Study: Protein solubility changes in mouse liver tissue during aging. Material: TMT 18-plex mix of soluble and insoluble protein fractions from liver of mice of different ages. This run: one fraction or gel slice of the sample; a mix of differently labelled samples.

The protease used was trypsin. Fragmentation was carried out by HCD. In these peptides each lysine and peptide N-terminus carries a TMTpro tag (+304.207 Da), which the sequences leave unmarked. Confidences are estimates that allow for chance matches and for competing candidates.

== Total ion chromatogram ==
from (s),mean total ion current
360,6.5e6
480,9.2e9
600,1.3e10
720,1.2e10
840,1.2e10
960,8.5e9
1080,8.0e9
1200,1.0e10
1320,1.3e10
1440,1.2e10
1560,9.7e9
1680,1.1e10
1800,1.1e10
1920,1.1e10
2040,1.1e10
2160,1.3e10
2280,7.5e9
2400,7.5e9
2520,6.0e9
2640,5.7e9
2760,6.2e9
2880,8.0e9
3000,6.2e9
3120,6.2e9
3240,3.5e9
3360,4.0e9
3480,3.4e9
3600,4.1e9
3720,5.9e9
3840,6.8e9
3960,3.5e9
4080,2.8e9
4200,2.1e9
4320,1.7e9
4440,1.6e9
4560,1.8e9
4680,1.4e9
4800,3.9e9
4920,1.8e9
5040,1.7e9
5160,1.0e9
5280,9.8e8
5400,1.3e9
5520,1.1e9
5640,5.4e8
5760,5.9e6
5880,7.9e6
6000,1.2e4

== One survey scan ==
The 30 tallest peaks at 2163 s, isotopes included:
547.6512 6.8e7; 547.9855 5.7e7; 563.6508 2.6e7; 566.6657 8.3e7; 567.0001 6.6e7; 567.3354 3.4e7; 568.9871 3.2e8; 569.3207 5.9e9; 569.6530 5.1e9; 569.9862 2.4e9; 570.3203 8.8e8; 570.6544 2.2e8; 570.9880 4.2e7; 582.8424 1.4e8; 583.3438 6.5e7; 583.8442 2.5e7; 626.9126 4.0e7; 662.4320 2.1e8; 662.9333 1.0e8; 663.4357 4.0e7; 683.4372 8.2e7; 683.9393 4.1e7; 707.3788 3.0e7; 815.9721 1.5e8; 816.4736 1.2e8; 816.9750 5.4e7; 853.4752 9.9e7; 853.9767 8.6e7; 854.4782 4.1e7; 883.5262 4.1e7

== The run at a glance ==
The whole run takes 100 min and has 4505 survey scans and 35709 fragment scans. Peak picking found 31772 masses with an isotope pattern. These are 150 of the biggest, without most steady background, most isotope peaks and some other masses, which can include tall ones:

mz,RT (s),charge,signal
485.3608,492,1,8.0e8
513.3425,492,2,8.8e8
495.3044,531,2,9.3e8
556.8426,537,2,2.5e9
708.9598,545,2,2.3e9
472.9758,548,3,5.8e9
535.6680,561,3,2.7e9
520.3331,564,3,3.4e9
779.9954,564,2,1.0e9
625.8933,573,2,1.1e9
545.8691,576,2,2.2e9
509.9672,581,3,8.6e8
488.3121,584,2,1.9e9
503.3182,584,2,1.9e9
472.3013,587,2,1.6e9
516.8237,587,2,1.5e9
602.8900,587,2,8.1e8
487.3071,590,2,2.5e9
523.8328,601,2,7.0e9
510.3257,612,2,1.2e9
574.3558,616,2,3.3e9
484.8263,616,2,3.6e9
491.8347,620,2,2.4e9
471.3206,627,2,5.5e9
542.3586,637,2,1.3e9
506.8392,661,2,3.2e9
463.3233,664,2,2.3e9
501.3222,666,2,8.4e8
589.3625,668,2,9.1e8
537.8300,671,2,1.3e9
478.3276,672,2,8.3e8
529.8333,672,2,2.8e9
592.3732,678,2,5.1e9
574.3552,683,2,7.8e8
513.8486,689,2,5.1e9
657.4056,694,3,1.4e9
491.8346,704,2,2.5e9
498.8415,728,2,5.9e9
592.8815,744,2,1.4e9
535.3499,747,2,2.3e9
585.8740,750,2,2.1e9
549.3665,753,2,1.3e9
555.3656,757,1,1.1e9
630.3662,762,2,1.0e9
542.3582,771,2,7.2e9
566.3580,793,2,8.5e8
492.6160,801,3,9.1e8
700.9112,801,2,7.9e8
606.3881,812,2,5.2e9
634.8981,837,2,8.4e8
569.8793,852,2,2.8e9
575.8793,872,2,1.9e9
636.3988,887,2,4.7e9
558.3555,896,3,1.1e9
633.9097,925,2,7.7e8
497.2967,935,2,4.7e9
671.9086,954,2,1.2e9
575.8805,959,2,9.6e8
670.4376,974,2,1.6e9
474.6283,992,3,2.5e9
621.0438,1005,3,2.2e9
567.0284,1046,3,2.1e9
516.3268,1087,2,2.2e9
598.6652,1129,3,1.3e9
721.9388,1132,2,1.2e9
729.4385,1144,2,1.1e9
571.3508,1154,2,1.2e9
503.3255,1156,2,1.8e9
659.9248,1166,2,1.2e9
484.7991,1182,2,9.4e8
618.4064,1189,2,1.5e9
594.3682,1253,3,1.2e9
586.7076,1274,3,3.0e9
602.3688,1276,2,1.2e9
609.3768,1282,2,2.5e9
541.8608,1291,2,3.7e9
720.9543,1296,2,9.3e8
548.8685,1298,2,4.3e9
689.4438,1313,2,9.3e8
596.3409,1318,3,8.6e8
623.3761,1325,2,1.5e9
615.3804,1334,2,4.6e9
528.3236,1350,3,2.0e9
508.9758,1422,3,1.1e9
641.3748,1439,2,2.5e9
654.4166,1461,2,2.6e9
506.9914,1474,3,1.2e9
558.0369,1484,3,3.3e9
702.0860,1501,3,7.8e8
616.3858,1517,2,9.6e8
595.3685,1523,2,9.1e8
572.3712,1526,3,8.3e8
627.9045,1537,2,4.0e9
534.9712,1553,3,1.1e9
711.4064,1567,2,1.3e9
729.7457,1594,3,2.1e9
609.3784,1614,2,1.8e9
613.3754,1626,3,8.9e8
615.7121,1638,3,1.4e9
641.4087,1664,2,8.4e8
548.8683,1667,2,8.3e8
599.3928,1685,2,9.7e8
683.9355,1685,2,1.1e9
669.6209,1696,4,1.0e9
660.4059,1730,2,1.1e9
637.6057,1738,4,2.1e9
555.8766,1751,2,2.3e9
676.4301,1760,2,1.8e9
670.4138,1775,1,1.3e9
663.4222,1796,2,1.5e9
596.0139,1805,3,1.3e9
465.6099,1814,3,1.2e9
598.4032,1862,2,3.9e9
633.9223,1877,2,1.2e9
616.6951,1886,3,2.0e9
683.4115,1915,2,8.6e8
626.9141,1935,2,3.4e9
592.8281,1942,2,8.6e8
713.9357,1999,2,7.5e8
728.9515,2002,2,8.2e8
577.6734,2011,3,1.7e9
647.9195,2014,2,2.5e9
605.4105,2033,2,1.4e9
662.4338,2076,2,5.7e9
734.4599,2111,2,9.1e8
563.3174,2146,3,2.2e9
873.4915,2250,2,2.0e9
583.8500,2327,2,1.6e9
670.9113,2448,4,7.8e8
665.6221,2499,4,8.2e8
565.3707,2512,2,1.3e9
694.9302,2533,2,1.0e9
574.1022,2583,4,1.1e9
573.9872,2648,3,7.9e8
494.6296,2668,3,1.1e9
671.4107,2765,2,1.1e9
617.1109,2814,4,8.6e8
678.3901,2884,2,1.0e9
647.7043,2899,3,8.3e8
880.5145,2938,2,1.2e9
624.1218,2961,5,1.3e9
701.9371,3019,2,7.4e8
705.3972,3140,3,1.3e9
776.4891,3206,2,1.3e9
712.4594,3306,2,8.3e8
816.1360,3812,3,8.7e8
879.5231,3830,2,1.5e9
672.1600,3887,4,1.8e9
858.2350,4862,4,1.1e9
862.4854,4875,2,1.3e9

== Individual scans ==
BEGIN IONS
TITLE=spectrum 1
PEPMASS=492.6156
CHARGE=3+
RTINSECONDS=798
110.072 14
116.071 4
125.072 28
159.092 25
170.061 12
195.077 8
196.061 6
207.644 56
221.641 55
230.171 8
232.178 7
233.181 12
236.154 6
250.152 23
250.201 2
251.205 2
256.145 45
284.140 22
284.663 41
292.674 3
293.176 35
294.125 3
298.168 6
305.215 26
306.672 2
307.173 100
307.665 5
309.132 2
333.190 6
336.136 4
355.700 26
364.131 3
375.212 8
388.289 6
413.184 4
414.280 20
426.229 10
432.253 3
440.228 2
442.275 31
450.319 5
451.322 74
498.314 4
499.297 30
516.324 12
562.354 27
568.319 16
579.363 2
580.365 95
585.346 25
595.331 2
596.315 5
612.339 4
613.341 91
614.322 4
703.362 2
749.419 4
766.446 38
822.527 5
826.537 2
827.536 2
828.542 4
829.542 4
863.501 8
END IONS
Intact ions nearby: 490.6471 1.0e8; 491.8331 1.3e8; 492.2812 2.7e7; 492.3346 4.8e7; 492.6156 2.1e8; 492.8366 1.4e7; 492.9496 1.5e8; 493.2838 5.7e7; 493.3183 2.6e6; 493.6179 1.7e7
Best hit: HGNPWEK
P(correct): 99%
Fragment matches:
110.07 → immonium H
159.09 → immonium W
221.64 → b1++
250.15 → b2++
256.15 → internal PW-CO
284.14 → internal PW
298.17 → b3-H2O++
305.22 → cleaved tag
307.17 → b3++
355.70 → b4++
375.21 → y3-NH3++
413.18 → internal PWE
414.28 → a1+
432.25 → y4++
440.23 → b5-NH3++
442.28 → b1+
451.32 → y1+
499.30 → b2+
562.35 → y2-H2O+
580.37 → y2+
585.35 → a3+
595.33 → b3-H2O+
596.32 → b3-NH3+
613.34 → b3+
749.42 → y3-NH3+
766.45 → y3+
863.50 → y4+

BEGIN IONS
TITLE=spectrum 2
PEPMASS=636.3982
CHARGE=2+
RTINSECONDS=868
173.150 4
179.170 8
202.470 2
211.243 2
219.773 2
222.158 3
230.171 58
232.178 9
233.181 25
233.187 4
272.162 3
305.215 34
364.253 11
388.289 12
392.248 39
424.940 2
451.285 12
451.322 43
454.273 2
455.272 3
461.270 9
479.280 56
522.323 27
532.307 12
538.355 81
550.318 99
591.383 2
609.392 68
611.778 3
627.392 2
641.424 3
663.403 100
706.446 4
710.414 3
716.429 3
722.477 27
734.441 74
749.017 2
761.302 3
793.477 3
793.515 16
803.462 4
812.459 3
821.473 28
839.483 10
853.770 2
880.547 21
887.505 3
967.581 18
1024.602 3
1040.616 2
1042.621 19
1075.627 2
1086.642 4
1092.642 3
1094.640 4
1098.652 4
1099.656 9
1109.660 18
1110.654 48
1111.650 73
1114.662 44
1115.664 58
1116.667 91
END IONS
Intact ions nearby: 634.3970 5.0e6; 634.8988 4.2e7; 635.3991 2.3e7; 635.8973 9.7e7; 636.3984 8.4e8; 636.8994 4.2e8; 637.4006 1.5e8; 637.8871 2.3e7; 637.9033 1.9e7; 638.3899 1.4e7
Best hit: SSALASK
P(correct): 99%
Fragment matches:
272.16 → internal SAL
305.22 → cleaved tag
364.25 → a1+
392.25 → b1+
451.29 → a2+
451.32 → y1+
461.27 → b2-H2O+
479.28 → b2+
522.32 → a3+
532.31 → b3-H2O+
538.36 → y2+
550.32 → b3+
591.38 → y3-H2O+
609.39 → y3+
627.39 → precursor-H2O++
663.40 → b4+
706.45 → a5+
716.43 → b5-H2O+
722.48 → y4+
734.44 → b5+
793.48 → a6+
793.52 → y5+
803.46 → b6-H2O+
821.47 → b6+
880.55 → y6+

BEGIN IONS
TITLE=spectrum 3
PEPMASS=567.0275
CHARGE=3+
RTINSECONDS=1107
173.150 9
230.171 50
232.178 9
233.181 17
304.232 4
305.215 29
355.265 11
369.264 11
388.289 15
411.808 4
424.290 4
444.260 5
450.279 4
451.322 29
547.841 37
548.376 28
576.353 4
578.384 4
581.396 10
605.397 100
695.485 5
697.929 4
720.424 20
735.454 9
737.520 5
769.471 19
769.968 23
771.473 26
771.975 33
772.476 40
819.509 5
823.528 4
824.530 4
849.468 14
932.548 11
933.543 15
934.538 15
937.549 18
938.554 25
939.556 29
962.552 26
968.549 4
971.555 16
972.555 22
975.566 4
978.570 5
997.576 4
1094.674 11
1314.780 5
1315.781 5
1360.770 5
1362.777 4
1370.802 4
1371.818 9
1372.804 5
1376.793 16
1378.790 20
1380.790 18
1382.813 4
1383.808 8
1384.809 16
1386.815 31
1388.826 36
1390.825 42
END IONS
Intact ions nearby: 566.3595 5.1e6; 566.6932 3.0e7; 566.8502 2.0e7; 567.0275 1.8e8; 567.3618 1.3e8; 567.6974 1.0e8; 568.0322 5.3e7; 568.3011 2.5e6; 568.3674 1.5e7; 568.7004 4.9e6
Best hit: KLEDGPK
P(correct): 99%
Fragment matches:
305.22 → cleaved tag
369.26 → b1++
451.32 → y1+
547.84 → b4++
548.38 → y2+
576.35 → b5++
605.40 → y3+
720.42 → y4+
737.52 → b1+
849.47 → y5+
962.55 → y6+
1094.67 → b4+

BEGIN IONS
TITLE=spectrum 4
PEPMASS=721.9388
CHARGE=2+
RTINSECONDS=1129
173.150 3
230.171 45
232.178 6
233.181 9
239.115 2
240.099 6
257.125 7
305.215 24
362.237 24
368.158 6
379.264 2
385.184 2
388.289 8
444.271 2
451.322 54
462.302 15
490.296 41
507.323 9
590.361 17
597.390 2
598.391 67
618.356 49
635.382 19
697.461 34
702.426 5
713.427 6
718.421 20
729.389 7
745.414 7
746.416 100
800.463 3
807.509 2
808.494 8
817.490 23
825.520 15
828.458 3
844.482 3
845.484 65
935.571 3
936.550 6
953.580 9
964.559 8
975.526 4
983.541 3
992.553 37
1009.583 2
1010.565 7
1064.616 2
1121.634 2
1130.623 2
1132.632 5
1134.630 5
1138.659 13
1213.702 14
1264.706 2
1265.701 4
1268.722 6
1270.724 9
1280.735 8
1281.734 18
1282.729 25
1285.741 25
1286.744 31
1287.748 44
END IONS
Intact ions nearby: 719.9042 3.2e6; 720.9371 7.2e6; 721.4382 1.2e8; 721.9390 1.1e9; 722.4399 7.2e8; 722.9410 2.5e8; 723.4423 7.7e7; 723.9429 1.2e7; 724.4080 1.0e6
Best hit: GQQQVFK
P(correct): 99%
Fragment matches:
257.13 → internal QQ
305.22 → cleaved tag
362.24 → b1+
385.18 → internal QQQ
451.32 → y1+
462.30 → a2+
490.30 → b2+
590.36 → a3+
598.39 → y2+
618.36 → b3+
697.46 → y3+
713.43 → precursor-NH3++
718.42 → a4+
729.39 → b4-NH3+
746.42 → b4+
807.51 → y4-H2O+
808.49 → y4-NH3+
817.49 → a5+
825.52 → y4+
828.46 → b5-NH3+
845.48 → b5+
936.55 → y5-NH3+
953.58 → y5+
964.56 → a6+
975.53 → b6-NH3+
992.55 → b6+
1064.62 → y6-NH3+

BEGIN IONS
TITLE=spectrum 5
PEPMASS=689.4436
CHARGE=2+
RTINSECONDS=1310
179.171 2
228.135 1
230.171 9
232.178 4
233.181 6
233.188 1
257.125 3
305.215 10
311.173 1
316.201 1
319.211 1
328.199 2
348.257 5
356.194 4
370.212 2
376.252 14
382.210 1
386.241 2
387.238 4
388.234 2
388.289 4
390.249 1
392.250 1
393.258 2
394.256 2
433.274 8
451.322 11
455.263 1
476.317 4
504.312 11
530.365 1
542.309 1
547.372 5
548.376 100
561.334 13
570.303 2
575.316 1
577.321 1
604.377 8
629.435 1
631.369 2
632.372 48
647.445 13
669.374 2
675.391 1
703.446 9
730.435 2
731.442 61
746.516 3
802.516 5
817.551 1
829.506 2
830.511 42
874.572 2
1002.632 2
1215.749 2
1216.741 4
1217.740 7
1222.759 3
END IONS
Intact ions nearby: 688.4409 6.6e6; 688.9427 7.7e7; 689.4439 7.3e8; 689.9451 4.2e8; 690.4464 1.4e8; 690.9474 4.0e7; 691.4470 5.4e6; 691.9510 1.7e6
Best hit: AGAGAVVPK
P(correct): 99%
Fragment matches:
228.14 → internal GAV
257.13 → internal GAGA
305.22 → cleaved tag
348.26 → a1+
376.25 → b1+
433.27 → b2+
451.32 → y1+
476.32 → a3+
504.31 → b3+
530.37 → y2-H2O+
548.38 → y2+
561.33 → b4+
604.38 → a5+
629.44 → y3-H2O+
632.37 → b5+
647.45 → y3+
703.45 → a6+
731.44 → b6+
746.52 → y4+
802.52 → a7+
817.55 → y5+
830.51 → b7+
874.57 → y6+
1002.63 → y8+

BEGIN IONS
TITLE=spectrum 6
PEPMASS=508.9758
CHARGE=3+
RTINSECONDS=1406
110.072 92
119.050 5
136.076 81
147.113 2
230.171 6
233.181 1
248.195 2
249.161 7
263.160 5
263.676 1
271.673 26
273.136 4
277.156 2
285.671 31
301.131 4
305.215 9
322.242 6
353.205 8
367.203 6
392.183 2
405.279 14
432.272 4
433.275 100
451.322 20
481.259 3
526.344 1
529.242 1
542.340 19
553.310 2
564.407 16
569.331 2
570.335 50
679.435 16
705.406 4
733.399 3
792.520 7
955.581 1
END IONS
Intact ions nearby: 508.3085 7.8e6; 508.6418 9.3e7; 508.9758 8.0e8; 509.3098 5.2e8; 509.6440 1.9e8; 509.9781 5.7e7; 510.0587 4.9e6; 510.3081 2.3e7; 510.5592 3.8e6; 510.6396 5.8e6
Best hit: QHYIDLK
P(correct): 99%
Fragment matches:
110.07 → immonium H
136.08 → immonium Y
273.14 → internal HY-CO
277.16 → b2-NH3++
285.67 → b2++
301.13 → internal HY
305.22 → cleaved tag
367.20 → b3++
392.18 → internal YID
405.28 → a1+
433.28 → b1+
451.32 → y1+
481.26 → b5++
529.24 → internal HYID
542.34 → a2+
553.31 → b2-NH3+
564.41 → y2+
570.34 → b2+
679.44 → y3+
705.41 → a3+
733.40 → b3+
792.52 → y4+
955.58 → y5+

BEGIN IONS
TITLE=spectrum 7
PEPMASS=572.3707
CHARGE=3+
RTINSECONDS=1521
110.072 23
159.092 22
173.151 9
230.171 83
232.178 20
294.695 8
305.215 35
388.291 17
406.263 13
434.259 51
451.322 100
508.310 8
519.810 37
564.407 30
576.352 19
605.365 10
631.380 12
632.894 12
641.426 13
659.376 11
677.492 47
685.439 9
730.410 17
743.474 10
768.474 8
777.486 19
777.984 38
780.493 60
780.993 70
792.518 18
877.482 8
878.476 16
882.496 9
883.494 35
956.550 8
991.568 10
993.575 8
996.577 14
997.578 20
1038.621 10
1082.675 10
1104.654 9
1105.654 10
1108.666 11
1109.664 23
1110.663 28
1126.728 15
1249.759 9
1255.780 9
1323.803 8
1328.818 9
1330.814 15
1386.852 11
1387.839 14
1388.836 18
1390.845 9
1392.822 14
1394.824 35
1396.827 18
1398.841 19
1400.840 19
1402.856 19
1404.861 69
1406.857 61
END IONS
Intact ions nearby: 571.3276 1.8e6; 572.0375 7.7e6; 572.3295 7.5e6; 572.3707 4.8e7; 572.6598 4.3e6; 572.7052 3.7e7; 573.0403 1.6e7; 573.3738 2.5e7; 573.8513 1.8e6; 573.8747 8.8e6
Best hit: EGKDLIK
P(correct): 99%
Fragment matches:
305.22 → cleaved tag
406.26 → a1+
434.26 → b1+
451.32 → y1+
519.81 → b4++
564.41 → y2+
576.35 → b5++
605.37 → internal GKD
632.89 → b6++
641.43 → y6++
677.49 → y3+
792.52 → y4+
1038.62 → b4+

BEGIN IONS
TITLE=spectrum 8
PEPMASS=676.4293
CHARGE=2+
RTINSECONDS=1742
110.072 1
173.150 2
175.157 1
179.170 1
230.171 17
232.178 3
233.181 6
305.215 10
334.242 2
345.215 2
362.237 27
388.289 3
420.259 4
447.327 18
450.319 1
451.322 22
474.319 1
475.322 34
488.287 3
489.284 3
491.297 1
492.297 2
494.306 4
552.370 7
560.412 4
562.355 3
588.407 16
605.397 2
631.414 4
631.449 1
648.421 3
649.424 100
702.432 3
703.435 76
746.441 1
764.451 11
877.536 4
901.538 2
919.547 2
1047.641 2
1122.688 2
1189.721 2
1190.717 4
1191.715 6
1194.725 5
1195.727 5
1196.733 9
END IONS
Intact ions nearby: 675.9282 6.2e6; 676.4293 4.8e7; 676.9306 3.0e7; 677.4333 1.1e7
Best hit: GIIDPTK
P(correct): 50%
Could also be: GLLDPTK, 50%
I/L variants: identical fragment masses.
Fragment matches (top candidate):
305.22 → cleaved tag
334.24 → a1+
362.24 → b1+
447.33 → a2+
451.32 → y1+
475.32 → b2+
552.37 → y2+
560.41 → a3+
588.41 → b3+
631.41 → y3-H2O+
649.42 → y3+
703.44 → b4+
746.44 → y4-H2O+
764.45 → y4+
877.54 → y5+
901.54 → b6+

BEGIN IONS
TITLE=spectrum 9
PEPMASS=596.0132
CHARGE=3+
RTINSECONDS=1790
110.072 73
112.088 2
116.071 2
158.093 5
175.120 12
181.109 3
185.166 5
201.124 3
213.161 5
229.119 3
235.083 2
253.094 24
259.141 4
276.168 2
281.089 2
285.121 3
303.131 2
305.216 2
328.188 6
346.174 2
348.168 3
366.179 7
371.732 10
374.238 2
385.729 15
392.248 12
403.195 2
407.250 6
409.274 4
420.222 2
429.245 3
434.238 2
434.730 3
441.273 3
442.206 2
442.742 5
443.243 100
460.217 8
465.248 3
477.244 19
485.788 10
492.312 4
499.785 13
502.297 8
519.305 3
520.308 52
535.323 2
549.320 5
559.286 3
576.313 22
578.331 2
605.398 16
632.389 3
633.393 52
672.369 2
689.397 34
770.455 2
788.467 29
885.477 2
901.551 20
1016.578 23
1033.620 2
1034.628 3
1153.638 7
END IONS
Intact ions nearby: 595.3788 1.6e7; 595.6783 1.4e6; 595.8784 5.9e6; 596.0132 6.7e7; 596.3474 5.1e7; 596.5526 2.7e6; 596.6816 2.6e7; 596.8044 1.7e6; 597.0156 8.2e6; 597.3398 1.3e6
Best hit: SQIHDIVLVGGSTR
P(correct): 99%
Fragment matches:
110.07 → immonium H
112.09 → immonium R-NH3
158.09 → y1-NH3+
175.12 → y1+
185.17 → internal IV-CO
201.12 → internal DI-CO
213.16 → internal IV
229.12 → internal DI
253.09 → internal HD
259.14 → y2-NH3+
276.17 → y2+
303.13 → internal GGST
305.22 → cleaved tag
328.19 → internal DIV
346.17 → y3-NH3+
366.18 → internal IHD
385.73 → b4++
392.25 → b1+
403.20 → y4-NH3+
420.22 → y4+
434.24 → b5-H2O++
434.73 → b5-NH3++
441.27 → internal DIVL
443.24 → b5++
460.22 → y5-NH3+
465.25 → internal HDIV
477.24 → y5+
492.31 → a2+
499.79 → b6++
502.30 → b2-H2O+
520.31 → b2+
549.32 → b7++
559.29 → y6-NH3+
576.31 → y6+
605.40 → a3+
633.39 → b3+
672.37 → y7-NH3+
689.40 → y7+
770.46 → b4+
788.47 → y8+
885.48 → b5+
901.55 → y9+
1016.58 → y10+
1153.64 → y11+

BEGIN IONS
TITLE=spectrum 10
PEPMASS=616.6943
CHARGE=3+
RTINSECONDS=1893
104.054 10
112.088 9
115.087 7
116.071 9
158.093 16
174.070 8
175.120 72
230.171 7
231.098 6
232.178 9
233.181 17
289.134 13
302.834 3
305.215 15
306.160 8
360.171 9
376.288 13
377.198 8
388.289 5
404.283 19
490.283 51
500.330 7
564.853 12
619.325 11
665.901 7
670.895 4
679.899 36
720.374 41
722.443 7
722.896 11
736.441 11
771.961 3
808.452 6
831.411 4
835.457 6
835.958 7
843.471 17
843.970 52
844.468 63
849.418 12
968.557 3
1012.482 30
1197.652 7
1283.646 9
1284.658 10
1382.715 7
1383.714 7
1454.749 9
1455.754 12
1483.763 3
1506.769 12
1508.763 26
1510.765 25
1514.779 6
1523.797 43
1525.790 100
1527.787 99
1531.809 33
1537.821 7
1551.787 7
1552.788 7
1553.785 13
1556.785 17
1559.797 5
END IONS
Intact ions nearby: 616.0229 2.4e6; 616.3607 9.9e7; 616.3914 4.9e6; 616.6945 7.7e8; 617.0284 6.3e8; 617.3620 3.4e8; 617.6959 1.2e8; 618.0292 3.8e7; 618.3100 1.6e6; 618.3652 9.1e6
Best hit: VKYETELAMR
P(correct): 99%
Fragment matches:
104.05 → immonium M
112.09 → immonium R-NH3
158.09 → y1-NH3+
175.12 → y1+
289.13 → y2-NH3+
305.22 → cleaved tag
306.16 → y2+
360.17 → y3-NH3+
376.29 → a1+
377.20 → y3+
404.28 → b1+
490.28 → y4+
500.33 → b3++
564.85 → b4++
619.33 → y5+
670.90 → b6-H2O++
679.90 → b6++
720.37 → y6+
722.90 → y9++
736.44 → b7++
771.96 → b8++
831.41 → y7-H2O+
849.42 → y7+
1012.48 → y8+

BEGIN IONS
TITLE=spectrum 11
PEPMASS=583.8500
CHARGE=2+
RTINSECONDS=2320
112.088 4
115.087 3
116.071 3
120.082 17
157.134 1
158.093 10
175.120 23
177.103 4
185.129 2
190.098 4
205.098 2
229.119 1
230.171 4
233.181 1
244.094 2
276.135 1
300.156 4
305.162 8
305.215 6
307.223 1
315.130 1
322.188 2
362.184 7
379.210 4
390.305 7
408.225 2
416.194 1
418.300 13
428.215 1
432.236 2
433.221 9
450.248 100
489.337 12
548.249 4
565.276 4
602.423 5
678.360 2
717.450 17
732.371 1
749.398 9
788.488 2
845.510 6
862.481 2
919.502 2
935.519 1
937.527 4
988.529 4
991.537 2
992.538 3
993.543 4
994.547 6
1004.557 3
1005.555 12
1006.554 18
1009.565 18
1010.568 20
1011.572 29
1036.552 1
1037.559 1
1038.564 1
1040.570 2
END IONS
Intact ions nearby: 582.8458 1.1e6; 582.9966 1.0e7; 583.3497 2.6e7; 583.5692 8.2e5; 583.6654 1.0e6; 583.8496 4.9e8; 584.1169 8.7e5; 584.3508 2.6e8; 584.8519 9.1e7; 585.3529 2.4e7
Best hit: IAIDAGFR
P(correct): 99%
Fragment matches:
112.09 → immonium R-NH3
120.08 → immonium F
157.13 → internal AI-CO
158.09 → y1-NH3+
175.12 → y1+
177.10 → internal GF-CO
185.13 → internal AI
205.10 → internal GF
229.12 → internal ID
244.09 → internal DAG
276.14 → internal AGF
300.16 → internal AID
305.16 → y2-NH3+
305.22 → cleaved tag
322.19 → y2+
362.18 → y3-NH3+
379.21 → y3+
390.31 → a1+
418.30 → b1+
432.24 → y4-H2O+
433.22 → y4-NH3+
450.25 → y4+
489.34 → b2+
548.25 → y5-NH3+
565.28 → y5+
602.42 → b3+
678.36 → y6+
717.45 → b4+
732.37 → y7-NH3+
749.40 → y7+
788.49 → b5+
845.51 → b6+

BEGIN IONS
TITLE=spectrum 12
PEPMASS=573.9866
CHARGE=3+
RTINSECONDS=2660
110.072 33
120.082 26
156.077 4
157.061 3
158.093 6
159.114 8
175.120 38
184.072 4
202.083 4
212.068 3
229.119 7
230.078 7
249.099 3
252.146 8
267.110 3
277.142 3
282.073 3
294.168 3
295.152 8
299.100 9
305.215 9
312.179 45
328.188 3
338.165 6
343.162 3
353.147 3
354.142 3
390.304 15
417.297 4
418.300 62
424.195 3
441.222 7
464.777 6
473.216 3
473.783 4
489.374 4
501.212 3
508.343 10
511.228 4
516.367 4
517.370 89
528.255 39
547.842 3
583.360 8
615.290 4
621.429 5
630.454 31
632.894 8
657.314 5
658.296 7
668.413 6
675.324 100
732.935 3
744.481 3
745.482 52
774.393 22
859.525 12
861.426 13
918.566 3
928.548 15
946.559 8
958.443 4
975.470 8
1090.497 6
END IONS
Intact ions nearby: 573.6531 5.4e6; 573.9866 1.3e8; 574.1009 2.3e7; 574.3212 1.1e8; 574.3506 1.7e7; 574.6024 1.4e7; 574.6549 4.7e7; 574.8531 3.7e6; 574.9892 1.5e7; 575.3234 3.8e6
Best hit: IVLDNSVFSEHR
P(correct): 99%
Fragment matches:
110.07 → immonium H
120.08 → immonium F
158.09 → y1-NH3+
175.12 → y1+
184.07 → internal NS-H2O
202.08 → internal NS
229.12 → internal LD
230.08 → internal DN
249.10 → internal EH-H2O
267.11 → internal EH
294.17 → y2-H2O+
295.15 → y2-NH3+
305.22 → cleaved tag
312.18 → y2+
328.19 → internal VLD
338.17 → y5++
343.16 → internal LDN
354.14 → internal SEH
390.30 → a1+
418.30 → b1+
424.20 → y3-NH3+
441.22 → y3+
489.37 → a2+
501.21 → internal FSEH
511.23 → y4-NH3+
517.37 → b2+
528.26 → y4+
630.45 → b3+
657.31 → y5-H2O+
658.30 → y5-NH3+
675.32 → y5+
745.48 → b4+
774.39 → y6+
859.53 → b5+
861.43 → y7+
918.57 → a6+
928.55 → b6-H2O+
946.56 → b6+
958.44 → y8-NH3+
975.47 → y8+
1090.50 → y9+

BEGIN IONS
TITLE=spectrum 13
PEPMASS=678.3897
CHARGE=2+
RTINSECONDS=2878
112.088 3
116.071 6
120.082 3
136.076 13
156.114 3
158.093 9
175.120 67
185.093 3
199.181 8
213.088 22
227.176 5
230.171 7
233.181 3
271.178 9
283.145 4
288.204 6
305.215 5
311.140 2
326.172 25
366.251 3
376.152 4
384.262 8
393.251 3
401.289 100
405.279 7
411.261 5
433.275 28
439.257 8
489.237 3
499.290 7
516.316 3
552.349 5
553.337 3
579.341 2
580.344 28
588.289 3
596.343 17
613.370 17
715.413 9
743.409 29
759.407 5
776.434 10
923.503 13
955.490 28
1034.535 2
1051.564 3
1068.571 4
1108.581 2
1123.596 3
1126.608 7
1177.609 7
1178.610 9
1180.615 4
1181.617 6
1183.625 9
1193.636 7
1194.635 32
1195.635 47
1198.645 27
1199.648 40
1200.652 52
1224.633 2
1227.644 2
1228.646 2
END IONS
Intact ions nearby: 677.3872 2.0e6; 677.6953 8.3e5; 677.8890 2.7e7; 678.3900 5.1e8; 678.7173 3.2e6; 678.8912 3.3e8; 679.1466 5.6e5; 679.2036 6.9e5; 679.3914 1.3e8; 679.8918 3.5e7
Best hit: QFYPDLIR
P(correct): 99%
Fragment matches:
112.09 → immonium R-NH3
120.08 → immonium F
136.08 → immonium Y
158.09 → y1-NH3+
175.12 → y1+
185.09 → internal PD-CO
199.18 → internal LI-CO
213.09 → internal PD
227.18 → internal LI
271.18 → y2-NH3+
283.15 → internal FY-CO
288.20 → y2+
305.22 → cleaved tag
311.14 → internal FY
326.17 → internal PDL
376.15 → internal YPD
384.26 → y3-NH3+
401.29 → y3+
405.28 → a1+
433.28 → b1+
439.26 → internal PDLI
489.24 → internal YPDL
499.29 → y4-NH3+
516.32 → y4+
552.35 → a2+
580.34 → b2+
596.34 → y5-NH3+
613.37 → y5+
715.41 → a3+
743.41 → b3+
759.41 → y6-NH3+
776.43 → y6+
923.50 → y7+
955.49 → b5+
1068.57 → b6+

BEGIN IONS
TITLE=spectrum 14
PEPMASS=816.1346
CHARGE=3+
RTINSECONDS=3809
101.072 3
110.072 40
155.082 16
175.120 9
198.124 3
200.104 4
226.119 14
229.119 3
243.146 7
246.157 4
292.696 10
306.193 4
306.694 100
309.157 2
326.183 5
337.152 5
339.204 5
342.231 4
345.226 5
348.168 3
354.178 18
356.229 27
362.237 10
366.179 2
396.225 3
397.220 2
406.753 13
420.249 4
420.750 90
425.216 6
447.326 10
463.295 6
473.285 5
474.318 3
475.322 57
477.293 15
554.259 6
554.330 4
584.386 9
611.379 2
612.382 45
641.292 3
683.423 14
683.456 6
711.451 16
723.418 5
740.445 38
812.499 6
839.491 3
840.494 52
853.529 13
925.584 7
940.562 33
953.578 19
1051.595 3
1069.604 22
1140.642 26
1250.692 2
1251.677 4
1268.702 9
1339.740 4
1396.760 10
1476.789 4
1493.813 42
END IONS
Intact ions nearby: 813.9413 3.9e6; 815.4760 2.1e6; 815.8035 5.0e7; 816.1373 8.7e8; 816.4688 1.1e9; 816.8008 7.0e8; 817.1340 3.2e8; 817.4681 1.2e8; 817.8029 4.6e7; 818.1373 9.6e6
Best hit: GIHVEIPGAQAESLGPLQVAR
P(correct): 99%
Fragment matches:
101.07 → immonium Q
110.07 → immonium H
155.08 → internal PG
175.12 → y1+
200.10 → internal AQ
226.12 → internal PGA
229.12 → internal VE
246.16 → y2+
306.69 → b3++
339.20 → internal PLQ
345.23 → y3+
348.17 → internal HVE-H2O
354.18 → internal PGAQ
356.23 → b4++
362.24 → b1+
366.18 → internal HVE
396.23 → internal GPLQ
420.75 → b5++
425.22 → internal PGAQA
447.33 → a2+
473.29 → y4+
475.32 → b2+
477.29 → b6++
554.26 → internal PGAQAE
554.33 → b8++
584.39 → a3+
612.38 → b3+
683.42 → y6+
683.46 → a4+
711.45 → b4+
723.42 → y7-NH3+
740.45 → y7+
812.50 → a5+
840.49 → b5+
853.53 → y8+
925.58 → a6+
940.56 → y9+
953.58 → b6+
1051.60 → b18++
1069.60 → y10+
1140.64 → y11+
1250.69 → y12-H2O+
1251.68 → y12-NH3+
1268.70 → y12+
1339.74 → y13+
1396.76 → y14+
1476.79 → y15-NH3+
1493.81 → y15+

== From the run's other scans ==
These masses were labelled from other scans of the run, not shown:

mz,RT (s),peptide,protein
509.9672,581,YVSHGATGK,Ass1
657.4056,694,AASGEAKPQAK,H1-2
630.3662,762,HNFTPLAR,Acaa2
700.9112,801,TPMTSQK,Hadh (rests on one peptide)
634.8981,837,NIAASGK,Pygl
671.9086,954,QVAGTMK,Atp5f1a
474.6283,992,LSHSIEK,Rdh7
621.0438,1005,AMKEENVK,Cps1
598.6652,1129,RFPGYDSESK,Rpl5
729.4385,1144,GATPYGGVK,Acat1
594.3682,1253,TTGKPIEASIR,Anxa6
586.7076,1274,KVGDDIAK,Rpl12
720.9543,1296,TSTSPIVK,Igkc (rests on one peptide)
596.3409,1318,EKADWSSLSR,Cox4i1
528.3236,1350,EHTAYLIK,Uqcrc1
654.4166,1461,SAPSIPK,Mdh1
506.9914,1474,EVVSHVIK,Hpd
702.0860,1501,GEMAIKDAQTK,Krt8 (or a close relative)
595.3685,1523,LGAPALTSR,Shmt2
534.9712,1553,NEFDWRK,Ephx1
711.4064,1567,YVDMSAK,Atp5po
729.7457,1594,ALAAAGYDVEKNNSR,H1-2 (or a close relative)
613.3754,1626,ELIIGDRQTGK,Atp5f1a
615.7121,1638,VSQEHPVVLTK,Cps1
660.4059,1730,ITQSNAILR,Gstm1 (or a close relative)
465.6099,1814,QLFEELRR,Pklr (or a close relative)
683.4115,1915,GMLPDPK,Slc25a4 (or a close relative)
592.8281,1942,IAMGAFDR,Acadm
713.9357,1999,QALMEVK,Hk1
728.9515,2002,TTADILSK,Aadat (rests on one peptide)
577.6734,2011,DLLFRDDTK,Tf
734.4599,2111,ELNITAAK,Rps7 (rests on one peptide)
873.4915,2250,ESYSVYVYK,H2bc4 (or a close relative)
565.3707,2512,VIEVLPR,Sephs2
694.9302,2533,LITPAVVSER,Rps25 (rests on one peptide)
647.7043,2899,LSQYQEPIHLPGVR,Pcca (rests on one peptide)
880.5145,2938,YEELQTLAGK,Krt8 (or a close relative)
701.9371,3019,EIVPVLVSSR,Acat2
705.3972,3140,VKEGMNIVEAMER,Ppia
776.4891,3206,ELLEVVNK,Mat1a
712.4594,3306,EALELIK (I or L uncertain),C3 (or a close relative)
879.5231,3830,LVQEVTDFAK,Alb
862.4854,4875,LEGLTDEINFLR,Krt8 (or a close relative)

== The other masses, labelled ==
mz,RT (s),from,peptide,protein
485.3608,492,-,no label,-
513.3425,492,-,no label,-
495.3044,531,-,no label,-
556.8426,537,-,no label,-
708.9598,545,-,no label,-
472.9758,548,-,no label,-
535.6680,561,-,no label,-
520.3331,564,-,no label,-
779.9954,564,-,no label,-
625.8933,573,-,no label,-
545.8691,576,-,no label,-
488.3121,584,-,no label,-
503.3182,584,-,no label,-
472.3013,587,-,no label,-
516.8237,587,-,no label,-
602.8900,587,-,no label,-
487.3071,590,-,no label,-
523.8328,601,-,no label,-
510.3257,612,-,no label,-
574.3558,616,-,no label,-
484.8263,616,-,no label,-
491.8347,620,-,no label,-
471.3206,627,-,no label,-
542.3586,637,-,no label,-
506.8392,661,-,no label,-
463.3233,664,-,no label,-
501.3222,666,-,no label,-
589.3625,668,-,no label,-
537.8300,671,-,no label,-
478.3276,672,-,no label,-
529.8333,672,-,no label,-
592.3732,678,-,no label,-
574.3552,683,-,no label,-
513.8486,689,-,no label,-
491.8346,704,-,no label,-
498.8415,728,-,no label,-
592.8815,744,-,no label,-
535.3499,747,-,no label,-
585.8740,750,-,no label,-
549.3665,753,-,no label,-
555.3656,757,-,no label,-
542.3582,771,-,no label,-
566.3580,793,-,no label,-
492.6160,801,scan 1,HGNPWEK,Pygl
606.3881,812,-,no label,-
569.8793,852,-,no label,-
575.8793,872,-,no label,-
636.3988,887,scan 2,SSALASK,Cps1 (or a close relative)
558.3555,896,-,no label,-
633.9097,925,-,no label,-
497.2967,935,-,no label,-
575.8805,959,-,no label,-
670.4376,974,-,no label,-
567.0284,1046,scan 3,KLEDGPK,Eef1a1
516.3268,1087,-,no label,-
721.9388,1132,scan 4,GQQQVFK,Hadha
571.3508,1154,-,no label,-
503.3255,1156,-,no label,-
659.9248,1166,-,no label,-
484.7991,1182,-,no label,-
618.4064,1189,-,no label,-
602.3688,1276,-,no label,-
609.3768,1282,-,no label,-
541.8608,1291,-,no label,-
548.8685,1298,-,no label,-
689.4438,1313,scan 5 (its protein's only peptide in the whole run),AGAGAVVPK,Ndufs7 (rests on one peptide)
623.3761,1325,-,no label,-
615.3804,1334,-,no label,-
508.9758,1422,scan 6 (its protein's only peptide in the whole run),QHYIDLK,Nme2 (rests on one peptide)
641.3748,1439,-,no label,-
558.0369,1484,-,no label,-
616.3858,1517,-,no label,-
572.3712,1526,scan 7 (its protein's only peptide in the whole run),EGKDLIK,Ces3b (rests on one peptide)
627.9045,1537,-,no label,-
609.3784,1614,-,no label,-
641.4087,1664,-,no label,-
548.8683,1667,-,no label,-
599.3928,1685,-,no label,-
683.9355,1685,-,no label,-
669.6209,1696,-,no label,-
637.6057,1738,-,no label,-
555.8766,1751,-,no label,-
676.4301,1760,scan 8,GIIDPTK (I or L uncertain),Hspd1 (or a close relative)
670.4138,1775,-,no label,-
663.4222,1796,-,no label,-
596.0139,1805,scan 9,SQIHDIVLVGGSTR,Hspa8
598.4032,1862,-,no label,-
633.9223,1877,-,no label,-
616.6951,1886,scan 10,VKYETELAMR,Krt18 (or a close relative)
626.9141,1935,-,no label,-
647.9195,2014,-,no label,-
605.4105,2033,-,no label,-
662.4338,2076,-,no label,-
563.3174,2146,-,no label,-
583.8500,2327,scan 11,IAIDAGFR,Akr1c6
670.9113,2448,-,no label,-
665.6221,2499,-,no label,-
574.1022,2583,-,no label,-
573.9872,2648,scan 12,IVLDNSVFSEHR,Cltc
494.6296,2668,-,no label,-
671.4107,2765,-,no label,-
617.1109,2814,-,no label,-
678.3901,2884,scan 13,QFYPDLIR,Selenbp2 (or a close relative)
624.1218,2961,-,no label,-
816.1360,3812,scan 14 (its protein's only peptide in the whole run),GIHVEIPGAQAESLGPLQVAR,Etfb (rests on one peptide)
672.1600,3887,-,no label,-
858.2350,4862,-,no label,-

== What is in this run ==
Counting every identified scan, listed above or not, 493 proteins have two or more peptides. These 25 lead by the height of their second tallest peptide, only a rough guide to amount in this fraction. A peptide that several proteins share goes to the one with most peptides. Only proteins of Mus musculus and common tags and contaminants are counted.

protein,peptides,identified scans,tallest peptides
"Carbamoyl-phosphate synthase [ammonia], mitochondrial (Cps1, Q8C196)",18,271,4.7e9 2.2e9 1.4e9
"Histone H1.2 (H1-2, P15864)",4,87,2.4e9 2.1e9 1.4e9
"Cytochrome b-c1 complex subunit 1, mitochondrial (Uqcrc1, Q9CZ13)",2,49,2.0e9 1.7e9
"Keratin, type II cytoskeletal 8 (Krt8, P11679)",9,250,1.3e9 1.2e9 7.8e8
"Acetyl-CoA acetyltransferase, mitochondrial (Acat1, Q8QZT1)",2,16,2.7e9 1.1e9
"ATP synthase F(1) complex subunit alpha, mitochondrial (Atp5f1a, Q03265)",8,137,1.2e9 8.9e8 5.5e8
"Heat shock cognate 71 kDa protein (Hspa8, P63017)",8,86,1.3e9 8.7e8 3.3e8
"Glycogen phosphorylase, liver form (Pygl, Q9ET01)",6,21,9.1e8 8.4e8 6.4e7
"Pyruvate kinase PKLR (Pklr, P53657)",6,45,1.2e9 7.4e8 3.7e8
"Large ribosomal subunit protein uL11 (Rpl12, P35979)",2,161,3.0e9 6.8e8
"Retinol dehydrogenase 7 (Rdh7, O88451)",7,58,2.5e9 6.4e8 6.4e8
"Sterol carrier protein 2 (Scp2, P32020)",3,112,6.3e8 5.4e8 1.0e7
"Acetyl-CoA acetyltransferase, cytosolic (Acat2, Q8CAY6)",2,29,7.4e8 5.0e8
"Estradiol 17 beta-dehydrogenase 5 (Akr1c6, P70694)",4,98,1.6e9 4.9e8 1.5e8
"3-ketoacyl-CoA thiolase A, peroxisomal (Acaa1a, Q921H8)",3,25,4.6e8 4.4e8 7.1e7
"Complement C3 (C3, P01027)",7,49,8.3e8 4.3e8 3.3e8
"Staphylococcal nuclease domain-containing protein 1 (Snd1, Q78PY7)",5,21,5.0e8 4.3e8 1.2e8
"Pyruvate carboxylase, mitochondrial (Pc, Q05920)",4,35,6.5e8 3.8e8 4.3e7
"Dolichyl-diphosphooligosaccharide--protein glycosyltransferase subunit STT3A (Stt3a, P46978)",2,31,4.2e8 3.7e8
"Spectrin alpha chain, non-erythrocytic 1 (Sptan1, P16546)",10,41,4.4e8 3.4e8 2.5e8
"26S proteasome regulatory subunit 4 (Psmc1, P62192)",6,33,5.3e8 3.3e8 3.4e7
"Succinate-semialdehyde dehydrogenase, mitochondrial (Aldh5a1, Q8BWF0)",3,17,4.6e8 3.3e8 1.1e8
"Serine protease inhibitor A3K (Serpina3k, P07759) (or a close relative)",2,60,5.6e8 3.2e8
"Selenide, water dikinase 2 (Sephs2, P97364)",2,33,1.3e9 3.0e8
"Trifunctional enzyme subunit alpha, mitochondrial (Hadha, Q8BMS1)",5,39,1.2e9 2.8e8 1.4e8